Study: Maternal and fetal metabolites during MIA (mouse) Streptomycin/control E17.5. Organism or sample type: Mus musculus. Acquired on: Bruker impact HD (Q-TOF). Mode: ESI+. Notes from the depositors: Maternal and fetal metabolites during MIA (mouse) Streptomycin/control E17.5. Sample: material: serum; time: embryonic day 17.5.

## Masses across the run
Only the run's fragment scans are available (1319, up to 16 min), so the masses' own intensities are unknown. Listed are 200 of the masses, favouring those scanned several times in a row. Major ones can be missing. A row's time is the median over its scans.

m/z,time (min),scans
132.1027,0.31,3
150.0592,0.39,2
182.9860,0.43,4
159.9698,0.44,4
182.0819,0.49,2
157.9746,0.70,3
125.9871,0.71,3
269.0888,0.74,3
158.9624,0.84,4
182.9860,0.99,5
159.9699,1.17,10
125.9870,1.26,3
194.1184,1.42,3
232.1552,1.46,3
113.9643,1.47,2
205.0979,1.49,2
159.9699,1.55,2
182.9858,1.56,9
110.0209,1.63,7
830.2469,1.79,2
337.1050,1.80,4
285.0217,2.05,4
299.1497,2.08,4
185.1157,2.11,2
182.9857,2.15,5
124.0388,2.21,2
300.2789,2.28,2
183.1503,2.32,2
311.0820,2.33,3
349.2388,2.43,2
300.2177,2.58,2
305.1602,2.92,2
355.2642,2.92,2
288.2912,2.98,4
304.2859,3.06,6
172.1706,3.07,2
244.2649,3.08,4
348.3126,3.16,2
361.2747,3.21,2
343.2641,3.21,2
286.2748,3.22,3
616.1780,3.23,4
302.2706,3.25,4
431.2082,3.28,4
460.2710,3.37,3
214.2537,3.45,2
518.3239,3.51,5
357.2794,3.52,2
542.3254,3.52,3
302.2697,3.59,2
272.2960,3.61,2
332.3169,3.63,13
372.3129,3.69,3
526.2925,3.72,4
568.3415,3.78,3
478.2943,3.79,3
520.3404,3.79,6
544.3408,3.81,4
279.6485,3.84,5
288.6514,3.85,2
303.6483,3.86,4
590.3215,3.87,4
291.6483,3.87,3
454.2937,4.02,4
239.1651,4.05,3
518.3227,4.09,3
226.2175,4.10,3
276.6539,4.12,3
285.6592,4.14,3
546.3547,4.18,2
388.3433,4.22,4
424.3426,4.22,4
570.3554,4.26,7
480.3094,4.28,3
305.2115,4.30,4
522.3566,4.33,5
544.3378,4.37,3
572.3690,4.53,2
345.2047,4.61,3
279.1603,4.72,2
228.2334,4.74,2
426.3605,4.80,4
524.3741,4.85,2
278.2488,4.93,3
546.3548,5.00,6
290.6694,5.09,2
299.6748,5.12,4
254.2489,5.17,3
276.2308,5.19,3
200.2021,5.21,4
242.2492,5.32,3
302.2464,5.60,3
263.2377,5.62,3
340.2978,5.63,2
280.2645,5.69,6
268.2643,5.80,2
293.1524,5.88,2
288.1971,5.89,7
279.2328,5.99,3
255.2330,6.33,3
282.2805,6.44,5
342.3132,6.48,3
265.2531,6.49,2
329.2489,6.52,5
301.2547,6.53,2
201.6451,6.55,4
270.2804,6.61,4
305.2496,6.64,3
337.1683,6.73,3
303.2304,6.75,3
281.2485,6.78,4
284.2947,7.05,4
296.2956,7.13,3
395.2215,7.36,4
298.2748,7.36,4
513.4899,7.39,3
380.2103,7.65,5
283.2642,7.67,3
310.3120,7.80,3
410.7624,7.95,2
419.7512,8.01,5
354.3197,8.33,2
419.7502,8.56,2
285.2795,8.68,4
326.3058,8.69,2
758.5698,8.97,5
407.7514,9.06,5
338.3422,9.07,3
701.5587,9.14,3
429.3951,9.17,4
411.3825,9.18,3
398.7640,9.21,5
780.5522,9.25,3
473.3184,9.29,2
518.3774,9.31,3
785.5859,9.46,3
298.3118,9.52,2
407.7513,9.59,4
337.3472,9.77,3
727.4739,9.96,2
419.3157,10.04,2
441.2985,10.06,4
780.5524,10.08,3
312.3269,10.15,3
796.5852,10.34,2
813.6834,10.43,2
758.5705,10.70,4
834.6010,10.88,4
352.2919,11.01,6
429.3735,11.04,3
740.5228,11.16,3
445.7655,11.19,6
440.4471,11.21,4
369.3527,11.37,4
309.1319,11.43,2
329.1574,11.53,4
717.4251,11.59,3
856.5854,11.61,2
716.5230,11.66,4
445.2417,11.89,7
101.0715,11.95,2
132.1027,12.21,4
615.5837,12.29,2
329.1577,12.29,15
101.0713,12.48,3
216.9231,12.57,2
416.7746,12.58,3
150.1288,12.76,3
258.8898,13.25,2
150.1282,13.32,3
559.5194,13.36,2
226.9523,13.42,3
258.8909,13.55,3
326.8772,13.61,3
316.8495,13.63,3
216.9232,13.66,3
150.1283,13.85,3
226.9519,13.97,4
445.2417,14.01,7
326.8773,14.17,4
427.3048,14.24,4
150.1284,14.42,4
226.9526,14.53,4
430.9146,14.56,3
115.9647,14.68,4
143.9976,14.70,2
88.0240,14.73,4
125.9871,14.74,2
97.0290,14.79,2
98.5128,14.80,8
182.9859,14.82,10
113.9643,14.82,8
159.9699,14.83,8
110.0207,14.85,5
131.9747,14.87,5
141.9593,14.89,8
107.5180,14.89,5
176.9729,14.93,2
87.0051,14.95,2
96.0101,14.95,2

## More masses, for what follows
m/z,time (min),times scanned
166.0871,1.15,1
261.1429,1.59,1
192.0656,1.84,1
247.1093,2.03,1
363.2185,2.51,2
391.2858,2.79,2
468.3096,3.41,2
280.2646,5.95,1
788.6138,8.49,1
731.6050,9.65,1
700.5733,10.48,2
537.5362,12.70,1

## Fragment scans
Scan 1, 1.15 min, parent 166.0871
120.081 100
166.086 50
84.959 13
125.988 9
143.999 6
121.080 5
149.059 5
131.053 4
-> [M+H]+ of C9H11NO2; best candidate, uncertain: Phenylalanine, NC(Cc1ccccc1)C(=O)O. This scan alone may not settle the call. Confidence 0.51.
Annotated peaks:
166.086: precursor
149.059: C9H9O2+ (loss of NH3)
120.081: C8H10N+ (loss of CH2O2)
Structure candidates for C9H11NO2 [M+H]+, most likely first:
Phenylalanine, NC(Cc1ccccc1)C(=O)O, p=0.51
none of these, p=0.49

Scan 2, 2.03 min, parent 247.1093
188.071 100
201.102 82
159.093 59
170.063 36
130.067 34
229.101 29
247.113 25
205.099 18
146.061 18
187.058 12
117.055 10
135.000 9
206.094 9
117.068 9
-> [M+H]+ of C13H14N2O3, probably N-Acetyltryptophan, CC(=O)NC(Cc1c[nH]c2ccccc12)C(=O)O. Confidence 0.86. Class: Carboxylic acids and derivatives.
Annotated peaks:
205.099: C11H13N2O2+ (loss of C2H2O)
201.102: C12H13N2O+ (loss of CH2O2)
188.071: C11H10NO2+ (loss of C2H5NO)
159.093: C10H11N2+ tryptophan immonium
146.061: C9H8NO+ (loss of C4H7NO2)
117.055: C5H9O3+ (loss of C8H6N2)
Structure candidates for C13H14N2O3 [M+H]+, most likely first:
N-Acetyltryptophan, CC(=O)NC(Cc1c[nH]c2ccccc12)C(=O)O, p=0.86
none of these, p=0.14

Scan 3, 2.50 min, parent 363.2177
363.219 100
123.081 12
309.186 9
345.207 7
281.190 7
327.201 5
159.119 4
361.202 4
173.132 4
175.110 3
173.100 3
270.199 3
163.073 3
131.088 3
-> [M+H]+ of C21H30O5, probably Hydrocortisone, CC12CCC(=O)C=C1CCC1C2C(O)CC2(C)C1CCC2(O)C(=O)CO. Confidence 0.75.
Annotated peaks:
363.219: precursor
345.207: C21H29O4+ (loss of H2O)
309.186: C21H25O2+ (loss of 3 H2O)
281.190: C20H25O+
173.132: C13H17+ (loss of C8H14O5)
123.081: C8H11O+
Structure candidates for C21H30O5 [M+H]+, most likely first:
Hydrocortisone, CC12CCC(=O)C=C1CCC1C2C(O)CC2(C)C1CCC2(O)C(=O)CO, p=0.75
18-hydroxycorticosterone, CC12CCC(=O)C=C1CCC1C2C(O)CC2(CO)C(C(=O)CO)CCC12, p=0.06
CC12CCC(=O)C=C1CCC1C2C(O)CC2(C)C(C(O)C(=O)O)CCC12, p=0.05
CC12CCC(=O)CC1=CCC1C2C(O)CC2(C)C1CC(O)C2C(=O)CO, p=0.04
none of these, p=0.10

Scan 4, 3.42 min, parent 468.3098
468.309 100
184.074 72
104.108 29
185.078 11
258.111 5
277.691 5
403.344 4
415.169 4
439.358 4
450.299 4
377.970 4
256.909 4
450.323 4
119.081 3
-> Level 3: LPC 14:0 | C22H46NO7P | [M+H]+.
Annotated peaks:
468.309: precursor
450.299: C22H45NO6P+ (loss of H2O)
258.111: C8H21NO6P+
184.074: C5H15NO4P+
104.108: C5H14NO+

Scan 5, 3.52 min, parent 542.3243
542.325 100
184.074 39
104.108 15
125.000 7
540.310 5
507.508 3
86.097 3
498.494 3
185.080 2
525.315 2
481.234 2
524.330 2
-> Lipid: LPC 20:5 (C28H48NO7P, [M+H]+).
Annotated peaks:
542.325: precursor
184.074: C5H15NO4P+
125.000: C2H6O4P+
104.108: C5H14NO+
86.097: C5H12N+

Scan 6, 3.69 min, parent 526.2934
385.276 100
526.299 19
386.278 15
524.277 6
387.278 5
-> [M+H]+ of LPE 22:6, C27H44NO7P (rule-based lipid annotation).
Annotated peaks:
526.299: precursor
385.276: C25H37O3+ (loss of C2H8NO4P)

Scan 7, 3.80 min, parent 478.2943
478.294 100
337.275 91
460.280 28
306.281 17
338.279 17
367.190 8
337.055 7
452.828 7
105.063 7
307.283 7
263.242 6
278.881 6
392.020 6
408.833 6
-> Level 3: LPE 18:2 | C23H44NO7P | [M+H]+. The chain is known only by its carbons and double bonds.
Annotated peaks:
478.294: precursor
460.280: C23H43NO6P+ (loss of H2O)
367.190: C16H32O7P+ (loss of C7H13N)
337.275: C21H37O3+ (loss of C2H8NO4P)
306.281: C20H36NO+ (loss of C3H9O6P)

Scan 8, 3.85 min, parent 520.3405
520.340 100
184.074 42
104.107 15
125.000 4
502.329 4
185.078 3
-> Level 3: LPC 18:2 | C26H50NO7P | [M+H]+.
Annotated peaks:
520.340: precursor
502.329: C26H49NO6P+ (loss of H2O)
184.074: C5H15NO4P+
125.000: C2H6O4P+
104.107: C5H14NO+

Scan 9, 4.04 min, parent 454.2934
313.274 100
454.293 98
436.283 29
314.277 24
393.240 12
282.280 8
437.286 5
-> lysophosphatidylethanolamine; LPE 16:0; C21H44NO7P; [M+H]+.
Annotated peaks:
454.293: precursor
436.283: C21H43NO6P+ (loss of H2O)
393.240: C19H38O6P+ (loss of C2H7NO)
313.274: C19H37O3+ (loss of C2H8NO4P)
282.280: C18H36NO+ (loss of C3H9O6P)

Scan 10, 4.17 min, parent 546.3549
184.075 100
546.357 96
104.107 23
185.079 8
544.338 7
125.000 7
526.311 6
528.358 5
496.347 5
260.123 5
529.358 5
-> Level 3: LPC 20:3 | C28H52NO7P | [M+H]+. Double-bond position and branching are not determined.
Annotated peaks:
546.357: precursor
125.000: C2H6O4P+
104.107: C5H14NO+

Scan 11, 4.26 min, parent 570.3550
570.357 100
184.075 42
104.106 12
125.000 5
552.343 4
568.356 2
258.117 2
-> lysophosphatidylcholine; LPC 22:5; C30H52NO7P; [M+H]+.
Annotated peaks:
570.357: precursor
552.343: C30H51NO6P+ (loss of H2O)
125.000: C2H6O4P+
104.106: C5H14NO+

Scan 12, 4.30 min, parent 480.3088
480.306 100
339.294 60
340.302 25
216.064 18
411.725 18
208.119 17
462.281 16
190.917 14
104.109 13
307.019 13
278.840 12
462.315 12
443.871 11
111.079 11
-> Lipid: LPE 18:1 (C23H46NO7P, [M+H]+).
Annotated peaks:
480.306: precursor
216.064: C5H15NO6P+

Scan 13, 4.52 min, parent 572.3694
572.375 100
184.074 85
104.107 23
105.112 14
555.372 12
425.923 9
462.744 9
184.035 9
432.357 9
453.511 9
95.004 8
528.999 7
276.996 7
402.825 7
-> Level 3: LPC 22:4 | C30H54NO7P | [M+H]+.
Annotated peaks:
572.375: precursor
184.074: C5H15NO4P+
104.107: C5H14NO+

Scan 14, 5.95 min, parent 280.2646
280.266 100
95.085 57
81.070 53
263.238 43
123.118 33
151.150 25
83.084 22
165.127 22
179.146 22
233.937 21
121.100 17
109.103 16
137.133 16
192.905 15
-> Tentatively the lipid FA 18:2 amide (C18H33NO, [M+H]+).

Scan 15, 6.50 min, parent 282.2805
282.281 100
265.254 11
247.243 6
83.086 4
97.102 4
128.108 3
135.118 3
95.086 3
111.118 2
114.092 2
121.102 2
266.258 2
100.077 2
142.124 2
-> C18H35NO, seen as [M+H]+: FA 18:1 amide. Compound class: fatty acid amide.
Annotated peaks:
282.281: precursor
265.254: C18H33O+ (loss of NH3)
247.243: C18H31+ (loss of H2O + NH3)
142.124: C8H16NO+ (loss of C10H20)
135.118: C10H15+
128.108: C7H14NO+ (loss of C11H22)
121.102: C9H13+
114.092: C6H12NO+ (loss of C12H24)
111.118: C8H15+ (loss of C10H21NO)
100.077: C5H10NO+ (loss of C13H26)
97.102: C7H13+ (loss of C11H23NO)
95.086: C7H11+ (loss of C11H25NO)
83.086: C6H11+ (loss of C12H25NO)

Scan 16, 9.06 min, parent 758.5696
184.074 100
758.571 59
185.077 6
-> Tentatively the lipid PC 34:2 (C42H80NO8P, [M+H]+). Confidence 0.54.
Annotated peaks:
758.571: precursor
184.074: C5H15NO4P+

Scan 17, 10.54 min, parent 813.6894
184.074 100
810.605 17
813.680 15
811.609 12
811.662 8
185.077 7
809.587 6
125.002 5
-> Fragments are those of a sphingomyelin. Mass fits SM 42:2;O2, C47H93N2O6P, as [M+H]+.
Annotated peaks:
813.680: precursor
184.074: C5H15NO4P+

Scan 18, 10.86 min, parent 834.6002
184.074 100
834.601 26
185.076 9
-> [M+H]+ of PC 40:6, C48H84NO8P (rule-based lipid annotation).
Annotated peaks:
834.601: precursor
184.074: C5H15NO4P+

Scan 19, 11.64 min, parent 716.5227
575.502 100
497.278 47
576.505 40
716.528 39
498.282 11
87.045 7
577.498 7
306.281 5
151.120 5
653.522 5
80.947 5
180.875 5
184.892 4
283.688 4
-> Level 3: PE 34:2 | C39H74NO8P | [M+H]+.
Annotated peaks:
716.528: precursor
577.498: C33H70O5P+ (loss of C6H5NO3)
575.502: C37H67O4+ (loss of C2H8NO4P)
306.281: C20H36NO+
87.045: C4H7O2+

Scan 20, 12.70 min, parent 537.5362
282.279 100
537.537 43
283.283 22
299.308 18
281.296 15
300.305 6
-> [M+H]+ of C34H68N2O2; a weak lead is N-[2-(hexadecanoylamino)ethyl]hexadecanamide, CCCCCCCCCCCCCCCC(=O)NCCNC(=O)CCCCCCCCCCCCCCC or something close to it. Confidence 0.50. Class: Fatty Acyls.
Annotated peaks:
537.537: precursor
299.308: C18H39N2O+
282.279: C18H36NO+
281.296: C18H37N2+
Structure candidates for C34H68N2O2 [M+H]+, most likely first:
N-[2-(hexadecanoylamino)ethyl]hexadecanamide, CCCCCCCCCCCCCCCC(=O)NCCNC(=O)CCCCCCCCCCCCCCC, p=0.39
none of these, p=0.61

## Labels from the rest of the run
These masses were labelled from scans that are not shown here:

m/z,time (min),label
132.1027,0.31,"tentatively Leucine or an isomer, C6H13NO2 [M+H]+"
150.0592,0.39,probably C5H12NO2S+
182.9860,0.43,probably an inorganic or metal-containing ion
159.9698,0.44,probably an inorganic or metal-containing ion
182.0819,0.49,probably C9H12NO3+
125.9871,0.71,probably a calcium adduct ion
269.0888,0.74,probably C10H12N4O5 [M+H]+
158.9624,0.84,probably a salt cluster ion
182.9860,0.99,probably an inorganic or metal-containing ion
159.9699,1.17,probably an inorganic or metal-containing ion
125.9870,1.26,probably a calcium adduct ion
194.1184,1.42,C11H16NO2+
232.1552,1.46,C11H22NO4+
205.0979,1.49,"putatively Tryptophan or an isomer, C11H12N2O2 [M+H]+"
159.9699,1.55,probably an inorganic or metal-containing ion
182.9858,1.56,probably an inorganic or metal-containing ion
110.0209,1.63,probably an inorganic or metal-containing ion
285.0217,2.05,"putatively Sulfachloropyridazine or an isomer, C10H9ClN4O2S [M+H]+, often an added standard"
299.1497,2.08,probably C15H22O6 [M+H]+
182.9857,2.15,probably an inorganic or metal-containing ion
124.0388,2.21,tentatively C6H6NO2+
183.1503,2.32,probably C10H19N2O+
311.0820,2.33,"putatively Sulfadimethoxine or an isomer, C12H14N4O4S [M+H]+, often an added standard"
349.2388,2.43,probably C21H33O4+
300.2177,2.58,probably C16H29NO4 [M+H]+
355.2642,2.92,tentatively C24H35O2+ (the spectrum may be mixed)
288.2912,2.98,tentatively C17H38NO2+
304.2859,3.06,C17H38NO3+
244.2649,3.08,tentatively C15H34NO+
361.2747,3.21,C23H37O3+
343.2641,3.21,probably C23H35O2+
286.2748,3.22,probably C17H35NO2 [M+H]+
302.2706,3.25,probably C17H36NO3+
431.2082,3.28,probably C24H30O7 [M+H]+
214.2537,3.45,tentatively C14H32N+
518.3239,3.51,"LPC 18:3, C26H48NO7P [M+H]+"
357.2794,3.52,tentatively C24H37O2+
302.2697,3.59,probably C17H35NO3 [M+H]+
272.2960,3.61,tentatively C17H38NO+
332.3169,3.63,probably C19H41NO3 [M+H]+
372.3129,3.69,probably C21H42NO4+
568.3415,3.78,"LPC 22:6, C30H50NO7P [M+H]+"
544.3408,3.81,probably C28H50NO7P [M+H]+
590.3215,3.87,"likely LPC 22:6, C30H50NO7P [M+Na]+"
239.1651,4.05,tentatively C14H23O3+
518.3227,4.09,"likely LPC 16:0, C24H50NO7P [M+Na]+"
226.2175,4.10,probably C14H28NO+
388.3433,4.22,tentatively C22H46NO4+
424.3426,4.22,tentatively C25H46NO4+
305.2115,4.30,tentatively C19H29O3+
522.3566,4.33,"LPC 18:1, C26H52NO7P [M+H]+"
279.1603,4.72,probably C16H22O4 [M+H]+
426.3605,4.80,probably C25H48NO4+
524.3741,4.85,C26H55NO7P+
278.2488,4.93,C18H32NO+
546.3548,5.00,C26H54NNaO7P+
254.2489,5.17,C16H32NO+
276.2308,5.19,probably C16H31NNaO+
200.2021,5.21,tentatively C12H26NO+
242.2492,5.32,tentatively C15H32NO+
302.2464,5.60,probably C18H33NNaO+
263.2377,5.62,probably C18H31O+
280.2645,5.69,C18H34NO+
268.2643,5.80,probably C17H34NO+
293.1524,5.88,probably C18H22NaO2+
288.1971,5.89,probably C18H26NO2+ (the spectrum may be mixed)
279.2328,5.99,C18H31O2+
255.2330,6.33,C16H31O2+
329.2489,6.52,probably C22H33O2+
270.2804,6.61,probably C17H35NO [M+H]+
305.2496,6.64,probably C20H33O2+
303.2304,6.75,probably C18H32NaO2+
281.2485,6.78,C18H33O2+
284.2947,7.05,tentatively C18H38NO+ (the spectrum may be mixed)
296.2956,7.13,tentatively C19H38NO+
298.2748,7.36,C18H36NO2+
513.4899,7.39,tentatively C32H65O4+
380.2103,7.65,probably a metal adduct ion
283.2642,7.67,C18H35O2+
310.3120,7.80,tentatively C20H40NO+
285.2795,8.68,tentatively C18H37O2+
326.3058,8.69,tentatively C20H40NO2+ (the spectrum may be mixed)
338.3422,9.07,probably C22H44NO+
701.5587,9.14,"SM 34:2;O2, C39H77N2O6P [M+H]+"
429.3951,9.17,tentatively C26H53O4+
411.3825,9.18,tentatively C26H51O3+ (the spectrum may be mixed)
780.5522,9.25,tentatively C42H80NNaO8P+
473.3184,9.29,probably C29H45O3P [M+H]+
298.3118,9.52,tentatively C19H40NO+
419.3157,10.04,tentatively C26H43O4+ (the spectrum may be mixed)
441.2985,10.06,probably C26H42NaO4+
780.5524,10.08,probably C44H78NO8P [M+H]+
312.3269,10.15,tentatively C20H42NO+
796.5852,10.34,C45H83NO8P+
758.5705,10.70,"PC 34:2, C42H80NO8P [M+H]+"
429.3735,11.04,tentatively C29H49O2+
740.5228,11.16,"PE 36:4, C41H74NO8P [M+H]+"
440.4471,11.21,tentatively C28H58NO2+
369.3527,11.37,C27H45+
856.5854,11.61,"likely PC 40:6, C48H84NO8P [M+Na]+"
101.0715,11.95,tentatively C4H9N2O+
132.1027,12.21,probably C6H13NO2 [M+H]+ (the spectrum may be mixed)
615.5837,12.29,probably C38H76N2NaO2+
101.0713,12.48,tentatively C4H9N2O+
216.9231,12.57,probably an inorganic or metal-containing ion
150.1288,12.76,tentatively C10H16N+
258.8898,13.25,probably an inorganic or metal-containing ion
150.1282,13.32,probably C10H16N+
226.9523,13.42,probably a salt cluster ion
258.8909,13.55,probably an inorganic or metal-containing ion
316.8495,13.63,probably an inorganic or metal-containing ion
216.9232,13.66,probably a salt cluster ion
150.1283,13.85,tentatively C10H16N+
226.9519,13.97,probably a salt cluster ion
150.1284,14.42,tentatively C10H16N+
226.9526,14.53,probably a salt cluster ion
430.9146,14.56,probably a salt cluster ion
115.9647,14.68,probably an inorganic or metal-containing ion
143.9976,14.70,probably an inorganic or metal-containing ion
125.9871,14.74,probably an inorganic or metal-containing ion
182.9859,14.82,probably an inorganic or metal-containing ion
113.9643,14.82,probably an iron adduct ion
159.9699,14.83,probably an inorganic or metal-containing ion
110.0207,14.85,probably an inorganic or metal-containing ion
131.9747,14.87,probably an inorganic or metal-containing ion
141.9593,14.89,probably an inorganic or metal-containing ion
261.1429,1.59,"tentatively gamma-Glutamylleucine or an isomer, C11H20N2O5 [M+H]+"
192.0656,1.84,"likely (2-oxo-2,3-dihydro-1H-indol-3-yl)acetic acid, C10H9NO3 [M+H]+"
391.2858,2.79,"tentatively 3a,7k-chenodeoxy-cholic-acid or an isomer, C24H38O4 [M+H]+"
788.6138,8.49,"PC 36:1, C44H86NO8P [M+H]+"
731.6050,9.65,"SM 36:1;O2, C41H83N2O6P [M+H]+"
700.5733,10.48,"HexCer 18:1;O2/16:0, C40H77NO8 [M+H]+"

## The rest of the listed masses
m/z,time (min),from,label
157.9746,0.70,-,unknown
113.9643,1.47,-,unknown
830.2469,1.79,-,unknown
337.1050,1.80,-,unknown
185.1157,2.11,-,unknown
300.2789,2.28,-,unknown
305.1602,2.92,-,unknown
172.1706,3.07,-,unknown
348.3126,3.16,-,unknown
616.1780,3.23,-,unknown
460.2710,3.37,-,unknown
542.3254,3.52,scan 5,"LPC 20:5, C28H48NO7P [M+H]+"
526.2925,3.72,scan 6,"LPE 22:6, C27H44NO7P [M+H]+"
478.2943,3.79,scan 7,"LPE 18:2, C23H44NO7P [M+H]+"
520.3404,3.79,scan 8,"LPC 18:2, C26H50NO7P [M+H]+"
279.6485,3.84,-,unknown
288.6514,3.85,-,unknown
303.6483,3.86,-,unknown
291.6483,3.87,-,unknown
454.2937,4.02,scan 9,"LPE 16:0, C21H44NO7P [M+H]+"
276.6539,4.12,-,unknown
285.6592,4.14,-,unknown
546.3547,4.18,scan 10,"LPC 20:3, C28H52NO7P [M+H]+"
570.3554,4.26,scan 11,"LPC 22:5, C30H52NO7P [M+H]+"
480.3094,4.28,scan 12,"LPE 18:1, C23H46NO7P [M+H]+"
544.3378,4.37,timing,probably [M+Na]+ of the molecule that gives 522.3566 (LPC 18:1)
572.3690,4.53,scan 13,"LPC 22:4, C30H54NO7P [M+H]+"
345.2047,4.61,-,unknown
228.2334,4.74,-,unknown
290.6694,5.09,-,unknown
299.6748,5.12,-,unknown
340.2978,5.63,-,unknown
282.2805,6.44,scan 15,"putatively FA 18:1 amide, C18H35NO [M+H]+, usually a lab contaminant"
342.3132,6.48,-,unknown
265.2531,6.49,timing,"probably [M+H-NH3]+ of the molecule that gives 282.2805 (putatively FA 18:1 amide), usually a lab contaminant"
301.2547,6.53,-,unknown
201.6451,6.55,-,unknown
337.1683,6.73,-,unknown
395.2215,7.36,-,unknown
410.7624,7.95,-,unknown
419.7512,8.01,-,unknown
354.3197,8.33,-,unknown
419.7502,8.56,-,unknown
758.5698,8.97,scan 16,"tentatively PC 34:2, C42H80NO8P [M+H]+"
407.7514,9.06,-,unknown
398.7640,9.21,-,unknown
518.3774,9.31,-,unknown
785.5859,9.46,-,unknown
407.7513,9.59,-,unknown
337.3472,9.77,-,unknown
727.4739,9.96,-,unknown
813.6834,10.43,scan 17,"SM 42:2;O2, C47H93N2O6P [M+H]+"
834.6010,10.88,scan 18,"PC 40:6, C48H84NO8P [M+H]+"
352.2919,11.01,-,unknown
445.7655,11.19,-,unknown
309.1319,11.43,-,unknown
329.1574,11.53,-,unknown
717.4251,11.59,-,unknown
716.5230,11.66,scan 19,"PE 34:2, C39H74NO8P [M+H]+"
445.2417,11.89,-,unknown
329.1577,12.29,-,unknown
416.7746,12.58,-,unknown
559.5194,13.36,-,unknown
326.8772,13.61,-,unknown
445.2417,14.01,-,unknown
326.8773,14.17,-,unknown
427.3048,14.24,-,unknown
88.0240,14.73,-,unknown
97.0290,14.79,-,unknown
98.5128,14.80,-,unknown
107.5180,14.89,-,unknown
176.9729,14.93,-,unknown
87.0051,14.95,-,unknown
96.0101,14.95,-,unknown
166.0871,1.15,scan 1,"tentatively Phenylalanine, C9H11NO2 [M+H]+"
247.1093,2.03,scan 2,"likely N-Acetyltryptophan, C13H14N2O3 [M+H]+"
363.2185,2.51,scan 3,"likely Hydrocortisone, C21H30O5 [M+H]+"
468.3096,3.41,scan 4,"LPC 14:0, C22H46NO7P [M+H]+"
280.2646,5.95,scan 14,"tentatively FA 18:2 amide, C18H33NO [M+H]+"
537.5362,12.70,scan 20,"tentatively N-[2-(hexadecanoylamino)ethyl]hexadecanamide or an isomer, C34H68N2O2 [M+H]+, usually a lab contaminant"

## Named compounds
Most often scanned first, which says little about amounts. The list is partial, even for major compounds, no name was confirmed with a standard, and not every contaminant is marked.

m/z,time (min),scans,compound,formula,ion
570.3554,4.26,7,LPC 22:5,C30H52NO7P,[M+H]+
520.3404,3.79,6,LPC 18:2,C26H50NO7P,[M+H]+
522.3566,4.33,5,LPC 18:1,C26H52NO7P,[M+H]+
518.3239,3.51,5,LPC 18:3,C26H48NO7P,[M+H]+
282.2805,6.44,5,"putatively FA 18:1 amide, usually a lab contaminant",C18H35NO,[M+H]+
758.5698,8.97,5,tentatively PC 34:2,C42H80NO8P,[M+H]+
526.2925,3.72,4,LPE 22:6,C27H44NO7P,[M+H]+
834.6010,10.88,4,PC 40:6,C48H84NO8P,[M+H]+
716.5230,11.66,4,PE 34:2,C39H74NO8P,[M+H]+
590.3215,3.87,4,likely LPC 22:6,C30H50NO7P,[M+Na]+
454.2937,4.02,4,LPE 16:0,C21H44NO7P,[M+H]+
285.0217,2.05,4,"putatively Sulfachloropyridazine or an isomer, often an added standard",C10H9ClN4O2S,[M+H]+
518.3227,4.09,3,likely LPC 16:0,C24H50NO7P,[M+Na]+
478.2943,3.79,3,LPE 18:2,C23H44NO7P,[M+H]+
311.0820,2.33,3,"putatively Sulfadimethoxine or an isomer, often an added standard",C12H14N4O4S,[M+H]+
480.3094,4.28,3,LPE 18:1,C23H46NO7P,[M+H]+
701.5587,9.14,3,SM 34:2;O2,C39H77N2O6P,[M+H]+
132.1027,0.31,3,tentatively Leucine or an isomer,C6H13NO2,[M+H]+
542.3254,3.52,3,LPC 20:5,C28H48NO7P,[M+H]+
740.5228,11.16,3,PE 36:4,C41H74NO8P,[M+H]+
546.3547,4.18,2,LPC 20:3,C28H52NO7P,[M+H]+
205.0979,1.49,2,putatively Tryptophan or an isomer,C11H12N2O2,[M+H]+
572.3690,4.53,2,LPC 22:4,C30H54NO7P,[M+H]+
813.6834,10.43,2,SM 42:2;O2,C47H93N2O6P,[M+H]+
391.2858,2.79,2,"tentatively 3a,7k-chenodeoxy-cholic-acid or an isomer",C24H38O4,[M+H]+
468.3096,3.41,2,LPC 14:0,C22H46NO7P,[M+H]+
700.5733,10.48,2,HexCer 18:1;O2/16:0,C40H77NO8,[M+H]+
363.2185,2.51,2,likely Hydrocortisone,C21H30O5,[M+H]+
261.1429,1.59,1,tentatively gamma-Glutamylleucine or an isomer,C11H20N2O5,[M+H]+
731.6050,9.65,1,SM 36:1;O2,C41H83N2O6P,[M+H]+
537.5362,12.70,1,"tentatively N-[2-(hexadecanoylamino)ethyl]hexadecanamide or an isomer, usually a lab contaminant",C34H68N2O2,[M+H]+
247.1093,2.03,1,likely N-Acetyltryptophan,C13H14N2O3,[M+H]+
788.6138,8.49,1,PC 36:1,C44H86NO8P,[M+H]+
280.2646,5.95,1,tentatively FA 18:2 amide,C18H33NO,[M+H]+
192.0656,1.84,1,"likely (2-oxo-2,3-dihydro-1H-indol-3-yl)acetic acid",C10H9NO3,[M+H]+
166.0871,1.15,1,tentatively Phenylalanine,C9H11NO2,[M+H]+